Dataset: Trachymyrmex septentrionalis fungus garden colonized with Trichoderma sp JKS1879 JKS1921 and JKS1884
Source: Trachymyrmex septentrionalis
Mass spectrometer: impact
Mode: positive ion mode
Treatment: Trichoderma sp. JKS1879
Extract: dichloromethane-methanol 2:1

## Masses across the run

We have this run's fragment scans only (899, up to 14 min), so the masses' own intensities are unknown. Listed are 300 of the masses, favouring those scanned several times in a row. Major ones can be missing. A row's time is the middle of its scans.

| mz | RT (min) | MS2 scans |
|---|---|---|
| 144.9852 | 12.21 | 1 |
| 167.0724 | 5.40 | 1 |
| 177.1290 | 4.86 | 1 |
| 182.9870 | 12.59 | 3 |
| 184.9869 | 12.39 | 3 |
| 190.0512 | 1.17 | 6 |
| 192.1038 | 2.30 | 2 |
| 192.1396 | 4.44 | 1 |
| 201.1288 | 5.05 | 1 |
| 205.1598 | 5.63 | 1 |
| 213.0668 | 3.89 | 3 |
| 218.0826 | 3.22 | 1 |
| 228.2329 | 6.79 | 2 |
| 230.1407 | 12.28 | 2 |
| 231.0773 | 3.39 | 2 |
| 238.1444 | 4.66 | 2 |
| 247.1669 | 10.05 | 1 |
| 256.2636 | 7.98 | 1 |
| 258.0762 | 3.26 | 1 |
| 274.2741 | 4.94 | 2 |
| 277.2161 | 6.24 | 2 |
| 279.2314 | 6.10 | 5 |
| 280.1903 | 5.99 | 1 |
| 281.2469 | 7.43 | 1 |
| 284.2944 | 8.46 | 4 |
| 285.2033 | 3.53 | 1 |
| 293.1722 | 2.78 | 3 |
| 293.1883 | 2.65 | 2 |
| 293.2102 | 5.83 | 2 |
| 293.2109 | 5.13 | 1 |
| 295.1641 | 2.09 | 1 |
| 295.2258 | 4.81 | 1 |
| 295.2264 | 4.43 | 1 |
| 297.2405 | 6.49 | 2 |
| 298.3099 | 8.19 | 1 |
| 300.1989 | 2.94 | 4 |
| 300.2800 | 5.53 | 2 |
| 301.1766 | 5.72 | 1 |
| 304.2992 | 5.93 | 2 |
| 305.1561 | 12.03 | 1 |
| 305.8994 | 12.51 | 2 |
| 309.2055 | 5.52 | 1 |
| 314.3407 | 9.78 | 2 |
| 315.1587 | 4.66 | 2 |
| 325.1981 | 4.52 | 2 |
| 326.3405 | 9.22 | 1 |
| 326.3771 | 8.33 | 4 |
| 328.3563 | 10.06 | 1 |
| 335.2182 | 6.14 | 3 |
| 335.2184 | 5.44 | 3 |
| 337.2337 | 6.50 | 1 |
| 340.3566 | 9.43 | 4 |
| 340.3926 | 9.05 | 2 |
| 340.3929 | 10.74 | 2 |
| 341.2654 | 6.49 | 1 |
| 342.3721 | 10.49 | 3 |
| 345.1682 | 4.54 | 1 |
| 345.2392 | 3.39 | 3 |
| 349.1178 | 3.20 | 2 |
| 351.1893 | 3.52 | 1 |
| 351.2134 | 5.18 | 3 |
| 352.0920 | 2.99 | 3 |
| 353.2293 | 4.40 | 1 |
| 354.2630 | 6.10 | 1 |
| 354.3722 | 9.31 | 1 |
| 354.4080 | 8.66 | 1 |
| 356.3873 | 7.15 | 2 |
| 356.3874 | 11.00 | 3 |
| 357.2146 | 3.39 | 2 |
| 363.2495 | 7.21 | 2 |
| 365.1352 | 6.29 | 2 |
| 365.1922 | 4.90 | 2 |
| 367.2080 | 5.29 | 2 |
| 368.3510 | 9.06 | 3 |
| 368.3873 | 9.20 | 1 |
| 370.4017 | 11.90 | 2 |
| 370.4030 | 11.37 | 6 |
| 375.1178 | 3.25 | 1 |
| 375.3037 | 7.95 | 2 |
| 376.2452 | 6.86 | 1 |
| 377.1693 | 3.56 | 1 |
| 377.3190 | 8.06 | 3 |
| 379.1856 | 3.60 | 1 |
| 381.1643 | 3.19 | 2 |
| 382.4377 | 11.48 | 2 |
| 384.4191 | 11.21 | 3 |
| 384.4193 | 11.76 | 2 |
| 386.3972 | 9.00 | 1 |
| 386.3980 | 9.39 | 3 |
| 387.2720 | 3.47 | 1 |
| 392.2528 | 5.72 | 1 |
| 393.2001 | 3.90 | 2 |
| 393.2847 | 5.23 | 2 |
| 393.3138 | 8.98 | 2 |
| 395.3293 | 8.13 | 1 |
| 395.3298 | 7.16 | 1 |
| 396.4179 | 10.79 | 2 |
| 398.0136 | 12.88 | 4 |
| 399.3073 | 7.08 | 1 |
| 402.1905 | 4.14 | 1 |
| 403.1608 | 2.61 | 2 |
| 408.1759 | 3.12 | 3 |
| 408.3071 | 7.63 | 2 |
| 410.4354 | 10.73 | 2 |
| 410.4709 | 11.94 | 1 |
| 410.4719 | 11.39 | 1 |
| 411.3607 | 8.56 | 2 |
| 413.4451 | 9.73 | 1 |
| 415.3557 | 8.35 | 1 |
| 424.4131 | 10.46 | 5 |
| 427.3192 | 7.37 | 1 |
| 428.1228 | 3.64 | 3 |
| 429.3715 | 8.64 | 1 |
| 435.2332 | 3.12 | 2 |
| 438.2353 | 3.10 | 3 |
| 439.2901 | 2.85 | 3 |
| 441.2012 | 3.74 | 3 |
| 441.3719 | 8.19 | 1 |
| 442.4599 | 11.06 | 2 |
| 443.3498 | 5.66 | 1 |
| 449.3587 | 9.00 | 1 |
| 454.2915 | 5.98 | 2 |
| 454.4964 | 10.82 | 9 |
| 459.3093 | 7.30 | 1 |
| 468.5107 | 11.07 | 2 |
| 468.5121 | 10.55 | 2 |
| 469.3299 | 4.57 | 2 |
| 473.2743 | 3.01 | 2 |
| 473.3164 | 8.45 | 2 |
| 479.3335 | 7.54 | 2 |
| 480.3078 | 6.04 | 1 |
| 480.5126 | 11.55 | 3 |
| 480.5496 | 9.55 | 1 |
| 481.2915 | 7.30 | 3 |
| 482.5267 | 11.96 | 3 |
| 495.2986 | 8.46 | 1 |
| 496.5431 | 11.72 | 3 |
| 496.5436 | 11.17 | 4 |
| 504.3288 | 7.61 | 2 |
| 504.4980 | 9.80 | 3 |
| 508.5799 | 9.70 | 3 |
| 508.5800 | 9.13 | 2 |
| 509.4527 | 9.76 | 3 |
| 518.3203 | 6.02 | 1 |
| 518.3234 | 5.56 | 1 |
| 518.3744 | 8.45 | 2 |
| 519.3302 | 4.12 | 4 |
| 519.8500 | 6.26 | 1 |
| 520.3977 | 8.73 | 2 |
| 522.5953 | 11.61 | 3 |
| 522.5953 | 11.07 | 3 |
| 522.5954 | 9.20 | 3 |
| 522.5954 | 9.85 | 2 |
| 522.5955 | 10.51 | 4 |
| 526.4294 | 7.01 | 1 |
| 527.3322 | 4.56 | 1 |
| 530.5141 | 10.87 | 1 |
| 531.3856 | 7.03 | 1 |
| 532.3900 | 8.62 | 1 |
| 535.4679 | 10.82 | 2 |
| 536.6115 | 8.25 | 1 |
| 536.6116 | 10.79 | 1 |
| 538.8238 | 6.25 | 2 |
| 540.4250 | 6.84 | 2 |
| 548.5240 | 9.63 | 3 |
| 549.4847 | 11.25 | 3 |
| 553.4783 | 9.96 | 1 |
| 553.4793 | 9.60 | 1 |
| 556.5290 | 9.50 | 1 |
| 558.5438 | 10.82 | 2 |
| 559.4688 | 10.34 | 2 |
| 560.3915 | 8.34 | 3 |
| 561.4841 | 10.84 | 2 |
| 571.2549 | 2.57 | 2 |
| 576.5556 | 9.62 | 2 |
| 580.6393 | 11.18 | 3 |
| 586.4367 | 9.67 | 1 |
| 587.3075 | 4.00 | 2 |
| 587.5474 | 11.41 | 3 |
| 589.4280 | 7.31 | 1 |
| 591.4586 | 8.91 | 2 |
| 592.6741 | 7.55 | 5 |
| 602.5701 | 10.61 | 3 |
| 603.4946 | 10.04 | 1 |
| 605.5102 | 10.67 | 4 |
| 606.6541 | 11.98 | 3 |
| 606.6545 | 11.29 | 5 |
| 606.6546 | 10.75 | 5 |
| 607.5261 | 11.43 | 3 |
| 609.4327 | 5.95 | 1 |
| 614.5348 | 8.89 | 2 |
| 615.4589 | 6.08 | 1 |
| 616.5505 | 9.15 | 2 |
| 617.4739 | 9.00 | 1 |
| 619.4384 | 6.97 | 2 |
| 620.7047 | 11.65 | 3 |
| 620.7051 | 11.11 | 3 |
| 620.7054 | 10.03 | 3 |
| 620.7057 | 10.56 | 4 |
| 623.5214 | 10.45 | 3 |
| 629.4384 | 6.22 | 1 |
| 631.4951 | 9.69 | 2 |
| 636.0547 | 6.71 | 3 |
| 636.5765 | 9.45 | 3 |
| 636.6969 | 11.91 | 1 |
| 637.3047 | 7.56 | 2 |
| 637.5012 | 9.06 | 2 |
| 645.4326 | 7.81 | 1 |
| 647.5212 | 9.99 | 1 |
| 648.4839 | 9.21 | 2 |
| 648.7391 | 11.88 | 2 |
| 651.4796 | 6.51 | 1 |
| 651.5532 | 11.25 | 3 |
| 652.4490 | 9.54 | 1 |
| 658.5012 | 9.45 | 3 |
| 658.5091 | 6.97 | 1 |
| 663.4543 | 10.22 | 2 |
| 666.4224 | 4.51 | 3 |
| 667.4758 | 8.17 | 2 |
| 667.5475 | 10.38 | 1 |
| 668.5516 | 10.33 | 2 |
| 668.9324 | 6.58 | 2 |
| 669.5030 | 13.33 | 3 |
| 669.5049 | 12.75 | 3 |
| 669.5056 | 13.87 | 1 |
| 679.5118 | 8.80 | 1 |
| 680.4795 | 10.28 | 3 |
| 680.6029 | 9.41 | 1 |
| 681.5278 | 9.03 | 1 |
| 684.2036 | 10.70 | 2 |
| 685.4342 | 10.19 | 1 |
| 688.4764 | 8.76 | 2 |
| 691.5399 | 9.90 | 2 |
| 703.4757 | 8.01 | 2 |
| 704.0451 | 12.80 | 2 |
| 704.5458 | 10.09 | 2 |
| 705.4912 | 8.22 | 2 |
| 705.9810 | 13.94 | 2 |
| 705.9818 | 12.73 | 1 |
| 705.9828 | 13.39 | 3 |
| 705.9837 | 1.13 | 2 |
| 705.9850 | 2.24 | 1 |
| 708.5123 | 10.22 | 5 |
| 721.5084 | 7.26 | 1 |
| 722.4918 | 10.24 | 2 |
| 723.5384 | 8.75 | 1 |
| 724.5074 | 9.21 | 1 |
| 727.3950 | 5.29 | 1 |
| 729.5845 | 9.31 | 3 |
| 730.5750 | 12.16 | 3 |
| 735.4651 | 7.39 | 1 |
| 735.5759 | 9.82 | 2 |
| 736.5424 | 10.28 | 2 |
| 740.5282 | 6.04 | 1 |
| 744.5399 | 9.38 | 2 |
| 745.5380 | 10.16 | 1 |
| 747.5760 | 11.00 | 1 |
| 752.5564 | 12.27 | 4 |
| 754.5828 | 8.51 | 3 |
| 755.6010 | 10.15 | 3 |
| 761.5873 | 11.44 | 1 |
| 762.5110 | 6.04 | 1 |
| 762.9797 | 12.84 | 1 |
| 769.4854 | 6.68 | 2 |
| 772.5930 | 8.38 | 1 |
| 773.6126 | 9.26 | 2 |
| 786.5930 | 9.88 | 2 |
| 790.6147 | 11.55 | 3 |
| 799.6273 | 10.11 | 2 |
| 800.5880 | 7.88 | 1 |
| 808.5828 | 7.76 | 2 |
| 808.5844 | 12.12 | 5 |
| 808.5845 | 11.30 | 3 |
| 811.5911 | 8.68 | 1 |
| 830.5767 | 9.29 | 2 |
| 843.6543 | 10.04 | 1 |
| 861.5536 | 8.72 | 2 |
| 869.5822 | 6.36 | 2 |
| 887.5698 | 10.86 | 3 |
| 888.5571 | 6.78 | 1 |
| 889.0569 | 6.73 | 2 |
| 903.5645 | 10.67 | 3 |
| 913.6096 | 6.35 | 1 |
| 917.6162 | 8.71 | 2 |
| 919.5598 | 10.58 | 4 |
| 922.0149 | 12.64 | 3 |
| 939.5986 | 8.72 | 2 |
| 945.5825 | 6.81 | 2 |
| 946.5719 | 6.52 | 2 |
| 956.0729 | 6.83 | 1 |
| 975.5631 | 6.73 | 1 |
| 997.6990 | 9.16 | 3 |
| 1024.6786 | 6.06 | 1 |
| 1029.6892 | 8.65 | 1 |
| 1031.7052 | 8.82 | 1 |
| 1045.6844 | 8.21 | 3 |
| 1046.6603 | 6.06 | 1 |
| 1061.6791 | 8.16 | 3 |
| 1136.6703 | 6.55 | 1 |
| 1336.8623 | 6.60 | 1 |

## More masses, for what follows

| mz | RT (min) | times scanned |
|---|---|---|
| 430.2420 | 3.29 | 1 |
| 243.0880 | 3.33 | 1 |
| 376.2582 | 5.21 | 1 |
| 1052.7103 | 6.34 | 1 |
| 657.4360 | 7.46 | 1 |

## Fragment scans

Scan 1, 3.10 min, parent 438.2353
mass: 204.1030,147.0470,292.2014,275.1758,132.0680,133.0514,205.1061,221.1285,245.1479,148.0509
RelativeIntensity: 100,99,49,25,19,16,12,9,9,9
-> Likely Dicoumaroyl Spermidine, O=C(C=Cc1ccc(O)cc1)NCCCCNCCCNC(=O)C=Cc1ccc(O)cc1 (C25H31N3O4, [M+H]+).
Candidates for C25H31N3O4 [M+H]+, with the chance of each:
  Dicoumaroyl Spermidine, O=C(C=Cc1ccc(O)cc1)NCCCCNCCCNC(=O)C=Cc1ccc(O)cc1 (0.75)
  O=C1CC(c2ccc(O)cc2)NCCCN(C(=O)C=Cc2ccc(O)cc2)CCCCN1 (0.07)
  not listed (0.18)

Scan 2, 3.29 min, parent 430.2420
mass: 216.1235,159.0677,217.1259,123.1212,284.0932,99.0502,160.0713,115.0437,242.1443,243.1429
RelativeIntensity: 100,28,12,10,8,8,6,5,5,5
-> [M+H]+ of C21H35NO8; best candidate, uncertain: COC(=O)CCC(=O)OCCN1C(C)(C)CC(OC(=O)CCC(=O)OC)CC1(C)C. A better scan would help confirm this.
Candidates for C21H35NO8 [M+H]+, with the chance of each:
  COC(=O)CCC(=O)OCCN1C(C)(C)CC(OC(=O)CCC(=O)OC)CC1(C)C (0.57)
  not listed (0.43)

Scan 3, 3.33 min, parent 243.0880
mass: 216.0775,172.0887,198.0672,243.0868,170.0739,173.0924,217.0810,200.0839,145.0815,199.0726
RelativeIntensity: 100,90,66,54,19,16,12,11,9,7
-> Level 2: lumichrome | C12H10N4O2 | [M+H]+ | Cc1cc2nc3nc(O)nc(O)c3nc2cc1C

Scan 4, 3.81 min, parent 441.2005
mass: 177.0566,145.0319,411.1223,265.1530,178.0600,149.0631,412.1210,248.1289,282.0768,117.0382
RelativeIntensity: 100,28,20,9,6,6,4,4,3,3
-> Best structure, with high confidence: Diferuloyl putrescine, COc1cc(C=CC(=O)NCCCCNC(=O)C=Cc2ccc(O)c(OC)c2)ccc1O (C24H28N2O6, [M+H]+). Likely class: Cinnamic acids and derivatives.
Candidates for C24H28N2O6 [M+H]+, with the chance of each:
  Diferuloyl putrescine, COc1cc(C=CC(=O)NCCCCNC(=O)C=Cc2ccc(O)c(OC)c2)ccc1O (0.91)
  not listed (0.09)

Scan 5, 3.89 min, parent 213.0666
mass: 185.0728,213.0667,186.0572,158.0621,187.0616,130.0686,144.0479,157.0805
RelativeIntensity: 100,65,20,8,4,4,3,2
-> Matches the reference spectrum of 2-Amino-3H-phenoxazin-3-one. Formula C12H8N2O2, ion [M+H]+, structure Nc1cc2nc3ccccc3oc-2cc1=O.

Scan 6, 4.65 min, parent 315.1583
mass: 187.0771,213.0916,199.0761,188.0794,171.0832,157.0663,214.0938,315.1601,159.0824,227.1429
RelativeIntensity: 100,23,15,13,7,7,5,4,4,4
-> [M+H]+ of C19H22O4; best candidate, uncertain: CC(=O)c1ccc2c(c1)C(=O)CC1C(C)(C(=O)O)CCCC21C.
Candidates for C19H22O4 [M+H]+, with the chance of each:
  CC(=O)c1ccc2c(c1)C(=O)CC1C(C)(C(=O)O)CCCC21C (0.60)
  not listed (0.40)

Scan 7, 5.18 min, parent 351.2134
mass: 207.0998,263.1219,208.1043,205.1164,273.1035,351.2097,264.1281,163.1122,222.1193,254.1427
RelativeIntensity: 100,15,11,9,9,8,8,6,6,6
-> Tentatively the lipid FA 18:2;O3 (C18H32O5, [M+Na]+). A better scan would help confirm this.

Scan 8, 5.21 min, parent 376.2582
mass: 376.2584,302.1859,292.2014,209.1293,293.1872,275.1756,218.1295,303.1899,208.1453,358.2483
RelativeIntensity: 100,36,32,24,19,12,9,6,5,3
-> Likely CC(C)(C)C(=O)Nc1cc(NC(=O)C(C)(C)C)cc(NC(=O)C(C)(C)C)c1 (C21H33N3O3, [M+H]+). Likely class: Benzene and substituted derivatives.
Candidates for C21H33N3O3 [M+H]+, with the chance of each:
  CC(C)(C)C(=O)Nc1cc(NC(=O)C(C)(C)C)cc(NC(=O)C(C)(C)C)c1 (0.71)
  not listed (0.29)

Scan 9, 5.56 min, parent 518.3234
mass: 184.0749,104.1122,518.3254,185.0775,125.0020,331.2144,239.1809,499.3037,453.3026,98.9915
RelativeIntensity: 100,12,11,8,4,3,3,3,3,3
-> Probably LPC 18:3, C26H48NO7P, as [M+H]+.

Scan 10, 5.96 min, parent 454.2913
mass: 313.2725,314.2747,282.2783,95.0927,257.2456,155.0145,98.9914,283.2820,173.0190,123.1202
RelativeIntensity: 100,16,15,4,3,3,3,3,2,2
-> Fragments are those of a lysophosphatidylethanolamine. Mass fits LPE 16:0, C21H44NO7P, as [M+H]+. Branching and the place of the chain on the backbone are not determined.

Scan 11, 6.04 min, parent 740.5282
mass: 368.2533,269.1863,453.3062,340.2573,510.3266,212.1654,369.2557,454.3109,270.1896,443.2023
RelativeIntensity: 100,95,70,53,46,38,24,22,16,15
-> [M+H]+ of C37H69N7O8; a weak lead is Hypocrin NPDG A, CCCCCCCC(=O)NC(C)(C)C(=O)NCC(=O)NC(C(=O)NC(C)(C)C(=O)NCC(=O)NC(C(=O)NC(CO)CC(C)C)C(C)CC)C(C)C or something close to it.
Candidates for C37H69N7O8 [M+H]+, with the chance of each:
  Hypocrin NPDG A, CCCCCCCC(=O)NC(C)(C)C(=O)NCC(=O)NC(C(=O)NC(C)(C)C(=O)NCC(=O)NC(C(=O)NC(CO)CC(C)C)C(C)CC)C(C)C (0.33)
  not listed (0.67)

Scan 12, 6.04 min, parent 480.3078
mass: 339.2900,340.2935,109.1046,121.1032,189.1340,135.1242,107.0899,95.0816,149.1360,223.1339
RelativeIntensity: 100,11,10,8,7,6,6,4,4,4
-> LPE 18:1, C23H46NO7P, [M+H]+; lysophosphatidylethanolamine by its class-specific fragments. The chain is known only by its carbons and double bonds.

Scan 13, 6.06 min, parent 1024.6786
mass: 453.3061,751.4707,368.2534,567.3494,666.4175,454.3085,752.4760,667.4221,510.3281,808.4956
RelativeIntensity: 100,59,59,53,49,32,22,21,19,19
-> Likely Hypocrin NPDG D, CCCCCCCC(=O)NC(C)(C)C(=O)NCC(=O)NC(C(=O)NC(C)(C)C(=O)NCC(=O)NCC(=O)NC(C(=O)NC(C)(C)C(=O)NCC(=O)NC(C(=O)NC(CO)CC(C)C)C(C)C)C(C)C)C(C)C or a close isomer (C49H89N11O12, [M+H]+).

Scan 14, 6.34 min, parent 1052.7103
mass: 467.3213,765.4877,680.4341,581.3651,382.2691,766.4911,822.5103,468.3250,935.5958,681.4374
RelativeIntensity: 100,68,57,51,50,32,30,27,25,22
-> [M+H]+ of C51H93N11O12; a weak lead is CCCCCCCC(=O)NC(C)(CC)C(=O)NCC(=O)NC(C(=O)NC(C)(C)C(=O)NCC(=O)NCC(=O)NC(C(=O)NC(C)(C)C(=O)NCC(=O)NC(C(=O)NC(CO)CC(C)C)C(C)CC)C(C)C)C(C)C or something close to it. Likely class: Polypeptides.
Candidates for C51H93N11O12 [M+H]+, with the chance of each:
  CCCCCCCC(=O)NC(C)(CC)C(=O)NCC(=O)NC(C(=O)NC(C)(C)C(=O)NCC(=O)NCC(=O)NC(C(=O)NC(C)(C)C(=O)NCC(=O)NC(C(=O)NC(CO)CC(C)C)C(C)CC)C(C)C)C(C)C (0.31)
  Hypocrin NPDG G, CCCCCCCC(=O)NC(C)(C)C(=O)NCC(=O)NC(CC(C)C)C(=O)NC(C)(C)C(=O)NCC(=O)NCC(=O)NC(C(=O)NC(C)(C)C(=O)NCC(=O)NC(C(=O)NC(CO)CC(C)C)C(C)CC)C(C)C (0.04)
  not listed (0.65)

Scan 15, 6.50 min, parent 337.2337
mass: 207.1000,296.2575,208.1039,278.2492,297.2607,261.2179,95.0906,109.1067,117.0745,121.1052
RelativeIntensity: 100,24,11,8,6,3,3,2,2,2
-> [M+Na]+ of C18H34O4; best candidate, uncertain: Dibutyl sebacate, CCCCOC(=O)CCCCCCCCC(=O)OCCCC. A better scan would help confirm this.
Candidates for C18H34O4 [M+Na]+, with the chance of each:
  Dibutyl sebacate, CCCCOC(=O)CCCCCCCCC(=O)OCCCC (0.53)
  not listed (0.47)

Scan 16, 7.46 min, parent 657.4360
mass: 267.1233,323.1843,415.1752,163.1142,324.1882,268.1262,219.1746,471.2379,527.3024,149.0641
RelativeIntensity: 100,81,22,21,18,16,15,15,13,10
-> [M+H]+ of C39H60O8; best candidate, uncertain: CC(C)(C)c1cc(CCC(=O)OCC(CO)(CO)COC(=O)CCc2cc(C(C)(C)C)c(O)c(C(C)(C)C)c2)cc(C(C)(C)C)c1O. Likely class: Benzene and substituted derivatives.
Candidates for C39H60O8 [M+H]+, with the chance of each:
  CC(C)(C)c1cc(CCC(=O)OCC(CO)(CO)COC(=O)CCc2cc(C(C)(C)C)c(O)c(C(C)(C)C)c2)cc(C(C)(C)C)c1O (0.65)
  CC(C)(C)c1cc(CCC(=O)OCC(C)(COC(=O)CCc2cc(C(C)(C)C)c(O)c(C(C)(C)C)c2)C(O)O)cc(C(C)(C)C)c1O (0.07)
  not listed (0.28)

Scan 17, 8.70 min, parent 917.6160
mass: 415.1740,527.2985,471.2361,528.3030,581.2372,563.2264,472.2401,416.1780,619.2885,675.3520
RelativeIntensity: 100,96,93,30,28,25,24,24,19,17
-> [M+H]+ of C56H84O10; best candidate, uncertain: CC(C)(C)c1cc(CCC(=O)OCC(CO)(COC(=O)CCc2cc(C(C)(C)C)c(O)c(C(C)(C)C)c2)COC(=O)CCc2cc(C(C)(C)C)c(O)c(C(C)(C)C)c2)cc(C(C)(C)C)c1O. A better scan would help confirm this.
Candidates for C56H84O10 [M+H]+, with the chance of each:
  CC(C)(C)c1cc(CCC(=O)OCC(CO)(COC(=O)CCc2cc(C(C)(C)C)c(O)c(C(C)(C)C)c2)COC(=O)CCc2cc(C(C)(C)C)c(O)c(C(C)(C)C)c2)cc(C(C)(C)C)c1O (0.67)
  not listed (0.33)

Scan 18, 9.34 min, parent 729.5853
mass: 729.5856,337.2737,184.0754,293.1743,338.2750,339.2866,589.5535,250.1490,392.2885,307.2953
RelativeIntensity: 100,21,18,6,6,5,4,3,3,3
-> Lipid: SM 36:2;O2 (C41H81N2O6P, [M+H]+). Sum composition; the individual chains are not resolved.

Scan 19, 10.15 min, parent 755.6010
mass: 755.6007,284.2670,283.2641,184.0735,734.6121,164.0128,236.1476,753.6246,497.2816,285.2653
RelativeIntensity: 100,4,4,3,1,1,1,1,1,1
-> Level 3: SM 38:3;O2 | C43H83N2O6P | [M+H]+. Sum composition; the individual chains are not resolved.

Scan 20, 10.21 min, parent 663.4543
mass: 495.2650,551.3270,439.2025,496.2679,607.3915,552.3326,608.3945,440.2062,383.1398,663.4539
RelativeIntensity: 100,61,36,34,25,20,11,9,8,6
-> Putatively Tris(2,4-di-tert-butylphenyl)phosphate (C42H63O4P, [M+H]+): c1(C(C)(C)C)cc(C(C)(C)C)ccc1OP(=O)(Oc1ccc(C(C)(C)C)cc1C(C)(C)C)Oc1ccc(C(C)(C)C)cc1C(C)(C)C. Compound class: Organic acids and derivatives > Organic phosphoric acids and derivatives.

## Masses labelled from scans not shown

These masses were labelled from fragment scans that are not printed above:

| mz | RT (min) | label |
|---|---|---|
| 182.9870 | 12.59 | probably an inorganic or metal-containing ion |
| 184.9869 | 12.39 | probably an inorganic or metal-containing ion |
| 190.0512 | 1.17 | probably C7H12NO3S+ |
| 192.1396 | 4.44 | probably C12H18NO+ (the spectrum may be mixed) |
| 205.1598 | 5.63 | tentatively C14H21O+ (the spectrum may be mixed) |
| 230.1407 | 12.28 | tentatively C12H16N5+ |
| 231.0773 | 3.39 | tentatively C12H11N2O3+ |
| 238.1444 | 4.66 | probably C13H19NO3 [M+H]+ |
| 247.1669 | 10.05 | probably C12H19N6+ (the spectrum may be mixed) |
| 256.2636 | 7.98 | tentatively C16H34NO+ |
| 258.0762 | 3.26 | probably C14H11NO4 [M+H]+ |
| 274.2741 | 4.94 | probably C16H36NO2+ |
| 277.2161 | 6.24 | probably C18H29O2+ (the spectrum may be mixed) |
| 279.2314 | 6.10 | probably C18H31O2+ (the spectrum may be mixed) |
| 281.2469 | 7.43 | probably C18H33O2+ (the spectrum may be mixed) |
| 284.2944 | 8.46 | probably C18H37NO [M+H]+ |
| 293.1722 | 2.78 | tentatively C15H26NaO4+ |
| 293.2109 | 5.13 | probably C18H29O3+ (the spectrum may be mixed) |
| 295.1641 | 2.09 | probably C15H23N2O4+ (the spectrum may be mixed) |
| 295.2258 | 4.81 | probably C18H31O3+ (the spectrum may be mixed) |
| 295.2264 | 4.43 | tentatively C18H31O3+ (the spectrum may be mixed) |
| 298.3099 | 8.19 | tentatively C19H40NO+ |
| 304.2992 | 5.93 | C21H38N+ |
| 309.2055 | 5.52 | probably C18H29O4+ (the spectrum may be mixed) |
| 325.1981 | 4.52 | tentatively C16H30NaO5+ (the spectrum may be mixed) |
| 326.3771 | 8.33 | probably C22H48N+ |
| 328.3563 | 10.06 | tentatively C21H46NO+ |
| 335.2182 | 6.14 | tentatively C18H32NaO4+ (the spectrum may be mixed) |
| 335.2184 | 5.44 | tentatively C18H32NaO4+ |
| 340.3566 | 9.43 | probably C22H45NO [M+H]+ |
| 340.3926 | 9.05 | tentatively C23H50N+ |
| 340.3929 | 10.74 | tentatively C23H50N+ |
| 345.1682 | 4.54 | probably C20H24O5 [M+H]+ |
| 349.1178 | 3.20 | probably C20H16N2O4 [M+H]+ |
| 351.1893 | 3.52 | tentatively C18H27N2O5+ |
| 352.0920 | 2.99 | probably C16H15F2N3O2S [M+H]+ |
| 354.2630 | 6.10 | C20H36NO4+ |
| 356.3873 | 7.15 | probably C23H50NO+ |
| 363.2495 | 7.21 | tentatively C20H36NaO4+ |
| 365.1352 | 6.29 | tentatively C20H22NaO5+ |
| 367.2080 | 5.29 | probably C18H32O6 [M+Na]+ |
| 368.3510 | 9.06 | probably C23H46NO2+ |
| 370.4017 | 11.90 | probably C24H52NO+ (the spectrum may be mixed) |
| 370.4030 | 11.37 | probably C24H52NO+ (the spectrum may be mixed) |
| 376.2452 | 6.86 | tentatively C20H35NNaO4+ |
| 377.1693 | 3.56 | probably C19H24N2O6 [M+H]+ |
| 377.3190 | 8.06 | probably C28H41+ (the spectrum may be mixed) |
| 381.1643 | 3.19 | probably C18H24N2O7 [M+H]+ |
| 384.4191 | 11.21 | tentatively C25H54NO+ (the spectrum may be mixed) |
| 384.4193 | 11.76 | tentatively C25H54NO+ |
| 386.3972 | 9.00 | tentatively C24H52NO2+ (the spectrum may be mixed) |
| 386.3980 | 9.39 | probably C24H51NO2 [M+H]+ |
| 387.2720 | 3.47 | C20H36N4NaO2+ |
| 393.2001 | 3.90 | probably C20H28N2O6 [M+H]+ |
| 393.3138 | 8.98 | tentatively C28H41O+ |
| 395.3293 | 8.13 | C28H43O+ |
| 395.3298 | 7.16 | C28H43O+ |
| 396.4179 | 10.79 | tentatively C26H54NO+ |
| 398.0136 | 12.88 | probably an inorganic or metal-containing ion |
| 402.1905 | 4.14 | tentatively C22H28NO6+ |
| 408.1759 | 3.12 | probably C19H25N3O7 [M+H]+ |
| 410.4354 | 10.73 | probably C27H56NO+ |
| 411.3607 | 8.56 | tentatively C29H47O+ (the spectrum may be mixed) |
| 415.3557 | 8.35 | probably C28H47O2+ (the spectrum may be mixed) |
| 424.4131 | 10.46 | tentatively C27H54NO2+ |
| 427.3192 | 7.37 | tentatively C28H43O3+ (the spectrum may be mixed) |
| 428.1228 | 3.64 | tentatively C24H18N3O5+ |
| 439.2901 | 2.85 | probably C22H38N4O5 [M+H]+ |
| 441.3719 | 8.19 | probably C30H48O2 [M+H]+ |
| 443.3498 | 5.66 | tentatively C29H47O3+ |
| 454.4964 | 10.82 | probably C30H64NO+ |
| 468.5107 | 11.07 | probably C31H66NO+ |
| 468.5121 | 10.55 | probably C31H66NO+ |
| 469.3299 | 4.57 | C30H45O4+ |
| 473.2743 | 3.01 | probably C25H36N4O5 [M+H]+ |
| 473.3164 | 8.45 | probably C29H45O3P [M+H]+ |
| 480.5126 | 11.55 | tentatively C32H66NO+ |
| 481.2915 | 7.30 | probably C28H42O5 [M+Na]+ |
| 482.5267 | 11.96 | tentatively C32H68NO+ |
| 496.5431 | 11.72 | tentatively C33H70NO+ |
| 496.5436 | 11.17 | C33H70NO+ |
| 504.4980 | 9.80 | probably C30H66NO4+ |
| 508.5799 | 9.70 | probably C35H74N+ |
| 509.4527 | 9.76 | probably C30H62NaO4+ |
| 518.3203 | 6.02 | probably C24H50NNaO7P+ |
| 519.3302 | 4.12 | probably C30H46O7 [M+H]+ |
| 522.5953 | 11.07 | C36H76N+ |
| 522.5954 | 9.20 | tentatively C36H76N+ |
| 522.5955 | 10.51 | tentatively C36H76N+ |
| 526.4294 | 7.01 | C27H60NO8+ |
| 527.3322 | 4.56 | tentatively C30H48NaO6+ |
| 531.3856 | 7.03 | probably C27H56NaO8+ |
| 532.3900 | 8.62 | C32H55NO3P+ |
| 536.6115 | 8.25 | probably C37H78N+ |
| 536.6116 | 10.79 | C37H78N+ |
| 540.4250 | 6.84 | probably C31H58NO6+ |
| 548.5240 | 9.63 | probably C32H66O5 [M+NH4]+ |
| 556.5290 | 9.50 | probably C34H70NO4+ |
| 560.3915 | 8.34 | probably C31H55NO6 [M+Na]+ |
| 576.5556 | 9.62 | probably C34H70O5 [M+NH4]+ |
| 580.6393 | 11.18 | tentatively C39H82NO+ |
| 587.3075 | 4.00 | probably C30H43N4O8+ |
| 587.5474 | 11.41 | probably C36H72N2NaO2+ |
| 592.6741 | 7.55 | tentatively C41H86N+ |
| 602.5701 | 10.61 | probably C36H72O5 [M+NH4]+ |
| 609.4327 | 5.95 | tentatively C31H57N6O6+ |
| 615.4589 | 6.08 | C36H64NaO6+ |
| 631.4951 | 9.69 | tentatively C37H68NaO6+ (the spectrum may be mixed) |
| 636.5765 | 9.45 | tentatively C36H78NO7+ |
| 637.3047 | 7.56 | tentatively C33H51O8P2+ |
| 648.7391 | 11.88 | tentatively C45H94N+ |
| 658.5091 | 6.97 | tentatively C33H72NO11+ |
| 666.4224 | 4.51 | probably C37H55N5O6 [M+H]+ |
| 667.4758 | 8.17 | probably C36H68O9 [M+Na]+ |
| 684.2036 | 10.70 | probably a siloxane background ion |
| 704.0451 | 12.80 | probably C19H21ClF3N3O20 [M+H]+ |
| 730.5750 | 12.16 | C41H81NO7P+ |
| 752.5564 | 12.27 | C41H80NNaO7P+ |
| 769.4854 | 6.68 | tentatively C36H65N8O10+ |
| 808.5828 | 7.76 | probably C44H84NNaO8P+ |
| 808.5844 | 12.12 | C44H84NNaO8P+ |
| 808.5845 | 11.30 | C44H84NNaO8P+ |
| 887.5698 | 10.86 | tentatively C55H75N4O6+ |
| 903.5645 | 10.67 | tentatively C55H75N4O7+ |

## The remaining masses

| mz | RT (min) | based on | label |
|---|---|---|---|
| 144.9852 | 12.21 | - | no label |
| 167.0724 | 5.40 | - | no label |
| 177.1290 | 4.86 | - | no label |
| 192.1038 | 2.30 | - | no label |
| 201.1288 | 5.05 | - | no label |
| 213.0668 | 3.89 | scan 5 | putatively 2-Amino-3H-phenoxazin-3-one, C12H8N2O2 [M+H]+ |
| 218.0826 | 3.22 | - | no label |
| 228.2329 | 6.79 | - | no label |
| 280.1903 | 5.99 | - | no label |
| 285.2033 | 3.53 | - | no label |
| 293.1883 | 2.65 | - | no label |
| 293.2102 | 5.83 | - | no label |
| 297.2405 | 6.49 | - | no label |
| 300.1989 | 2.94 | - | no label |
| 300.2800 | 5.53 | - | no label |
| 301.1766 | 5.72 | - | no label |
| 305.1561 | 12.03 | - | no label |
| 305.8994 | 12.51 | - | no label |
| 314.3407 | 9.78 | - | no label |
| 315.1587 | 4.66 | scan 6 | tentatively CC(=O)c1ccc2c(c1)C(=O)CC1C(C)(C(=O)O)CCCC21C, C19H22O4 [M+H]+ |
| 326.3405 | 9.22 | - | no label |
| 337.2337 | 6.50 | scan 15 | tentatively Dibutyl sebacate, C18H34O4 [M+Na]+, usually a lab contaminant |
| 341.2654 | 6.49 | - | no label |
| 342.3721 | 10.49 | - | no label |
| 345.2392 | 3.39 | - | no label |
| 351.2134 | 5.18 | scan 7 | tentatively FA 18:2;O3, C18H32O5 [M+Na]+ |
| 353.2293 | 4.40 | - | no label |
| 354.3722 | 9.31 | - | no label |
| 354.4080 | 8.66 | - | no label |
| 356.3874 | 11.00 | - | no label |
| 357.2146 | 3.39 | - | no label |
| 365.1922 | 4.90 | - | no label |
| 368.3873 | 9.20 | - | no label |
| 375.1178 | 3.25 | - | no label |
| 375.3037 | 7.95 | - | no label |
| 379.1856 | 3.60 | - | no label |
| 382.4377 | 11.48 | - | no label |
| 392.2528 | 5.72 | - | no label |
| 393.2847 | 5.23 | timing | probably [M+NH4]+ of the molecule that gives 376.2582 (C21H33N3O3), usually a lab contaminant |
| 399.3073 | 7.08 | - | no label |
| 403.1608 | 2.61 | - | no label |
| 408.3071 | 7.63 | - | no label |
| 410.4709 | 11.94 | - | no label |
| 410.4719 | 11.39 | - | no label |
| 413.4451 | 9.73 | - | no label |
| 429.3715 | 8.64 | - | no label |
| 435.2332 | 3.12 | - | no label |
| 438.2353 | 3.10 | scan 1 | likely Dicoumaroyl Spermidine, C25H31N3O4 [M+H]+ |
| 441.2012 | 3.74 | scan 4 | Diferuloyl putrescine, C24H28N2O6 [M+H]+ |
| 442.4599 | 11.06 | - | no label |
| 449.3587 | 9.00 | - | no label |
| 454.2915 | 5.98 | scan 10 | LPE 16:0, C21H44NO7P [M+H]+ |
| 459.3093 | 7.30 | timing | probably [M+H]+ of the molecule that gives 481.2915 (C28H42O5) |
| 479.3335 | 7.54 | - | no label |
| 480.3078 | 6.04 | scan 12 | LPE 18:1, C23H46NO7P [M+H]+ |
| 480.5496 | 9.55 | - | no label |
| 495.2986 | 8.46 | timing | probably [M+Na]+ of the molecule that gives 473.3164 (C29H45O3P) |
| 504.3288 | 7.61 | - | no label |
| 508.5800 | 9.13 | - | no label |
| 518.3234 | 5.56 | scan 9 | likely LPC 18:3, C26H48NO7P [M+H]+ |
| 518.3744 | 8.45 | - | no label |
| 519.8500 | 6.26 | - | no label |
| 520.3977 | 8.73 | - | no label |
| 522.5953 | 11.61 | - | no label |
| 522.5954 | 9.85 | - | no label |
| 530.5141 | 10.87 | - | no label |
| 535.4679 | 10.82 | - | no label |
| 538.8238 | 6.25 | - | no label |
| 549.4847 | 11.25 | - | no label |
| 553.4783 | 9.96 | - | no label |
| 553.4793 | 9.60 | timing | probably [M+Na]+ of the molecule that gives 548.5240 (C32H66O5) |
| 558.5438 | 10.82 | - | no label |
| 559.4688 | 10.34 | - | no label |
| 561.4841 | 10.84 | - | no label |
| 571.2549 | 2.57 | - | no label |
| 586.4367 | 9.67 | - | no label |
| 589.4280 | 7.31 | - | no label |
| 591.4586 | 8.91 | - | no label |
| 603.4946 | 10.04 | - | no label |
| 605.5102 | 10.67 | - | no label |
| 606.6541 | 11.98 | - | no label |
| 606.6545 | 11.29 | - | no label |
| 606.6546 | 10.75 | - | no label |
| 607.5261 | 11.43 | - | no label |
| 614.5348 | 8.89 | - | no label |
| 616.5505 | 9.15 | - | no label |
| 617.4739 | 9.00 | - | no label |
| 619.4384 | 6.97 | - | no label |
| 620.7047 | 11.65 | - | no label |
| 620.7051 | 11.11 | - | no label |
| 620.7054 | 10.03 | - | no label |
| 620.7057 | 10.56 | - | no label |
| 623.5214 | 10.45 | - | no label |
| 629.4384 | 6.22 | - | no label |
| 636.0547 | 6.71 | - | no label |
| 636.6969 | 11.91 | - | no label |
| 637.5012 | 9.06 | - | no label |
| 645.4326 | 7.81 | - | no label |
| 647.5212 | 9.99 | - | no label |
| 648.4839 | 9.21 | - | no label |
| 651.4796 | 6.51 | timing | probably [2M+Na]+ of the molecule that gives 337.2337 (tentatively Dibutyl sebacate), usually a lab contaminant |
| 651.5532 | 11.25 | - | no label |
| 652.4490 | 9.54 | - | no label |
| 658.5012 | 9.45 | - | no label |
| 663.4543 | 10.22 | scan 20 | putatively Tris(2,4-di-tert-butylphenyl)phosphate, C42H63O4P [M+H]+, usually a lab contaminant |
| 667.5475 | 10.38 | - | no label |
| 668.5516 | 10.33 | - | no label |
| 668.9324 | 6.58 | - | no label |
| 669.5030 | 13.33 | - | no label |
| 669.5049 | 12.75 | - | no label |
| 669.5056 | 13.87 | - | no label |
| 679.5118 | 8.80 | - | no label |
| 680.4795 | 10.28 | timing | probably [M+NH4]+ of the molecule that gives 663.4543 (putatively Tris(2,4-di-tert-butylphenyl)phosphate), usually a lab contaminant |
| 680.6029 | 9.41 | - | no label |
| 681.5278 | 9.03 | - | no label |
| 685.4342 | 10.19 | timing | probably [M+Na]+ of the molecule that gives 663.4543 (putatively Tris(2,4-di-tert-butylphenyl)phosphate), usually a lab contaminant |
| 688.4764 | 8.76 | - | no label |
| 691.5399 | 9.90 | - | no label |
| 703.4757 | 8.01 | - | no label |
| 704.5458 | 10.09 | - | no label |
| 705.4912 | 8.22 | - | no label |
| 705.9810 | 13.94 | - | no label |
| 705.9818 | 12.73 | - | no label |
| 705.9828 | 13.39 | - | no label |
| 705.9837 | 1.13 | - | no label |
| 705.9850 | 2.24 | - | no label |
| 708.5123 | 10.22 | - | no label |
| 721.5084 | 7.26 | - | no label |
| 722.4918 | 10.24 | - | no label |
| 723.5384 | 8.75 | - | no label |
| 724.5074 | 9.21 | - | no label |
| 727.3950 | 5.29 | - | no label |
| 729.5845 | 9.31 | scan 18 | SM 36:2;O2, C41H81N2O6P [M+H]+ |
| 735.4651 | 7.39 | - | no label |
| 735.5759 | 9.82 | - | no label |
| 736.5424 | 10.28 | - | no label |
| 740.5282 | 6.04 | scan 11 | tentatively Hypocrin NPDG A or an isomer, C37H69N7O8 [M+H]+ |
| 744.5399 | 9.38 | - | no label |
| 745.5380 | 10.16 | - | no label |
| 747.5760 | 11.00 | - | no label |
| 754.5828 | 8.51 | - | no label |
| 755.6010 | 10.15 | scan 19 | SM 38:3;O2, C43H83N2O6P [M+H]+ |
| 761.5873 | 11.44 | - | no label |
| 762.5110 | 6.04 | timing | probably [M+Na]+ of the molecule that gives 740.5282 (tentatively Hypocrin NPDG A or an isomer) |
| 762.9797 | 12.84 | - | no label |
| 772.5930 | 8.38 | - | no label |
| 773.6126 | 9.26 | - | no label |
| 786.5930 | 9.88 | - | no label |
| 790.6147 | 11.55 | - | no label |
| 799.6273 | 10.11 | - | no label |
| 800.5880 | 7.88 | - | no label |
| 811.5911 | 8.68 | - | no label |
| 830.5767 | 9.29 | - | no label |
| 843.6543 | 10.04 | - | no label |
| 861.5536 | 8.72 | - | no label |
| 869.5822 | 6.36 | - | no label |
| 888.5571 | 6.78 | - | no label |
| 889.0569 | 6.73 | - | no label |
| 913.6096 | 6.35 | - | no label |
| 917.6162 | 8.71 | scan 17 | tentatively CC(C)(C)c1cc(CCC(=O)OCC(CO)(COC(=O)CCc2cc(C(C)(C)C)c(O)c(C(C)(C)C)c2)COC(=O)CCc2cc(C(C)(C)C)c(O)c(C(C)(C)C)c2)cc(C(C)(C)C)c1O, C56H84O10 [M+H]+, usually a lab contaminant |
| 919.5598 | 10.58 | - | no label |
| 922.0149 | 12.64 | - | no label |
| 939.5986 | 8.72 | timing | probably [M+Na]+ of the molecule that gives 917.6162 (C56H84O10), usually a lab contaminant |
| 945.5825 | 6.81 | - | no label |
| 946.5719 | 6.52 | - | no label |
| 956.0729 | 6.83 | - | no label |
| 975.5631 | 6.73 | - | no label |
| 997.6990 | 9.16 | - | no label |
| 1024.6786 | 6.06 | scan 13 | likely Hypocrin NPDG D or an isomer, C49H89N11O12 [M+H]+ |
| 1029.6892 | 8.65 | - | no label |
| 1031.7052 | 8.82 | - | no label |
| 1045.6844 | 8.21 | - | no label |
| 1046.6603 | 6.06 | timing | probably [M+Na]+ of the molecule that gives 1024.6786 (likely Hypocrin NPDG D or an isomer) |
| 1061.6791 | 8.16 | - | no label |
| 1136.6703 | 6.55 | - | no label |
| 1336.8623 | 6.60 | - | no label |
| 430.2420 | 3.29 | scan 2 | tentatively COC(=O)CCC(=O)OCCN1C(C)(C)CC(OC(=O)CCC(=O)OC)CC1(C)C, C21H35NO8 [M+H]+, usually a lab contaminant |
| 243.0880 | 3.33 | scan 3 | putatively lumichrome, C12H10N4O2 [M+H]+ |
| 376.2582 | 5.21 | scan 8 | likely CC(C)(C)C(=O)Nc1cc(NC(=O)C(C)(C)C)cc(NC(=O)C(C)(C)C)c1, C21H33N3O3 [M+H]+, usually a lab contaminant |
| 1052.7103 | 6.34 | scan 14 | tentatively CCCCCCCC(=O)NC(C)(CC)C(=O)NCC(=O)NC(C(=O)NC(C)(C)C(=O)NCC(=O)NCC(=O)NC(C(=O)NC(C)(C)C(=O)NCC(=O)NC(C(=O)NC(CO)CC(C)C)C(C)CC)C(C)C)C(C)C or an isomer, C51H93N11O12 [M+H]+ |
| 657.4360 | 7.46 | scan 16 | tentatively CC(C)(C)c1cc(CCC(=O)OCC(CO)(CO)COC(=O)CCc2cc(C(C)(C)C)c(O)c(C(C)(C)C)c2)cc(C(C)(C)C)c1O, C39H60O8 [M+H]+, usually a lab contaminant |

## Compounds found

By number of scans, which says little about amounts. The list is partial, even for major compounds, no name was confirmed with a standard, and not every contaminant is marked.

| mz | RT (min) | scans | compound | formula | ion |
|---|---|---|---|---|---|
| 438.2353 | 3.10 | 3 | likely Dicoumaroyl Spermidine | C25H31N3O4 | [M+H]+ |
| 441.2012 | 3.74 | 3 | Diferuloyl putrescine | C24H28N2O6 | [M+H]+ |
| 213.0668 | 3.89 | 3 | putatively 2-Amino-3H-phenoxazin-3-one | C12H8N2O2 | [M+H]+ |
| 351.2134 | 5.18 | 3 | tentatively FA 18:2;O3 | C18H32O5 | [M+Na]+ |
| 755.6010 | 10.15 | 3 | SM 38:3;O2 | C43H83N2O6P | [M+H]+ |
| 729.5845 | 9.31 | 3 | SM 36:2;O2 | C41H81N2O6P | [M+H]+ |
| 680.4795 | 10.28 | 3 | putatively Tris(2,4-di-tert-butylphenyl)phosphate, usually a lab contaminant | C42H63O4P | probably [M+NH4]+ |
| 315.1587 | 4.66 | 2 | tentatively CC(=O)c1ccc2c(c1)C(=O)CC1C(C)(C(=O)O)CCCC21C | C19H22O4 | [M+H]+ |
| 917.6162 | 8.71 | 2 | tentatively CC(C)(C)c1cc(CCC(=O)OCC(CO)(COC(=O)CCc2cc(C(C)(C)C)c(O)c(C(C)(C)C)c2)COC(=O)CCc2cc(C(C)(C)C)c(O)c(C(C)(C)C)c2)cc(C(C)(C)C)c1O, usually a lab contaminant | C56H84O10 | [M+H]+ |
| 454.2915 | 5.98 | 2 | LPE 16:0 | C21H44NO7P | [M+H]+ |
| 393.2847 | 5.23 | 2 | likely CC(C)(C)C(=O)Nc1cc(NC(=O)C(C)(C)C)cc(NC(=O)C(C)(C)C)c1, usually a lab contaminant | C21H33N3O3 | probably [M+NH4]+ |
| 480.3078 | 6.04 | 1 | LPE 18:1 | C23H46NO7P | [M+H]+ |
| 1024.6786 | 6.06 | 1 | likely Hypocrin NPDG D or an isomer | C49H89N11O12 | [M+H]+ |
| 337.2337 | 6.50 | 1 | tentatively Dibutyl sebacate, usually a lab contaminant | C18H34O4 | [M+Na]+ |
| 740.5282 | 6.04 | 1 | tentatively Hypocrin NPDG A or an isomer | C37H69N7O8 | [M+H]+ |
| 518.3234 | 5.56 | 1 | likely LPC 18:3 | C26H48NO7P | [M+H]+ |
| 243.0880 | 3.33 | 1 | putatively lumichrome | C12H10N4O2 | [M+H]+ |
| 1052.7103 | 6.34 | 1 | tentatively CCCCCCCC(=O)NC(C)(CC)C(=O)NCC(=O)NC(C(=O)NC(C)(C)C(=O)NCC(=O)NCC(=O)NC(C(=O)NC(C)(C)C(=O)NCC(=O)NC(C(=O)NC(CO)CC(C)C)C(C)CC)C(C)C)C(C)C or an isomer | C51H93N11O12 | [M+H]+ |
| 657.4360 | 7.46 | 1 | tentatively CC(C)(C)c1cc(CCC(=O)OCC(CO)(CO)COC(=O)CCc2cc(C(C)(C)C)c(O)c(C(C)(C)C)c2)cc(C(C)(C)C)c1O, usually a lab contaminant | C39H60O8 | [M+H]+ |
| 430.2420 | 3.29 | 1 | tentatively COC(=O)CCC(=O)OCCN1C(C)(C)CC(OC(=O)CCC(=O)OC)CC1(C)C, usually a lab contaminant | C21H35NO8 | [M+H]+ |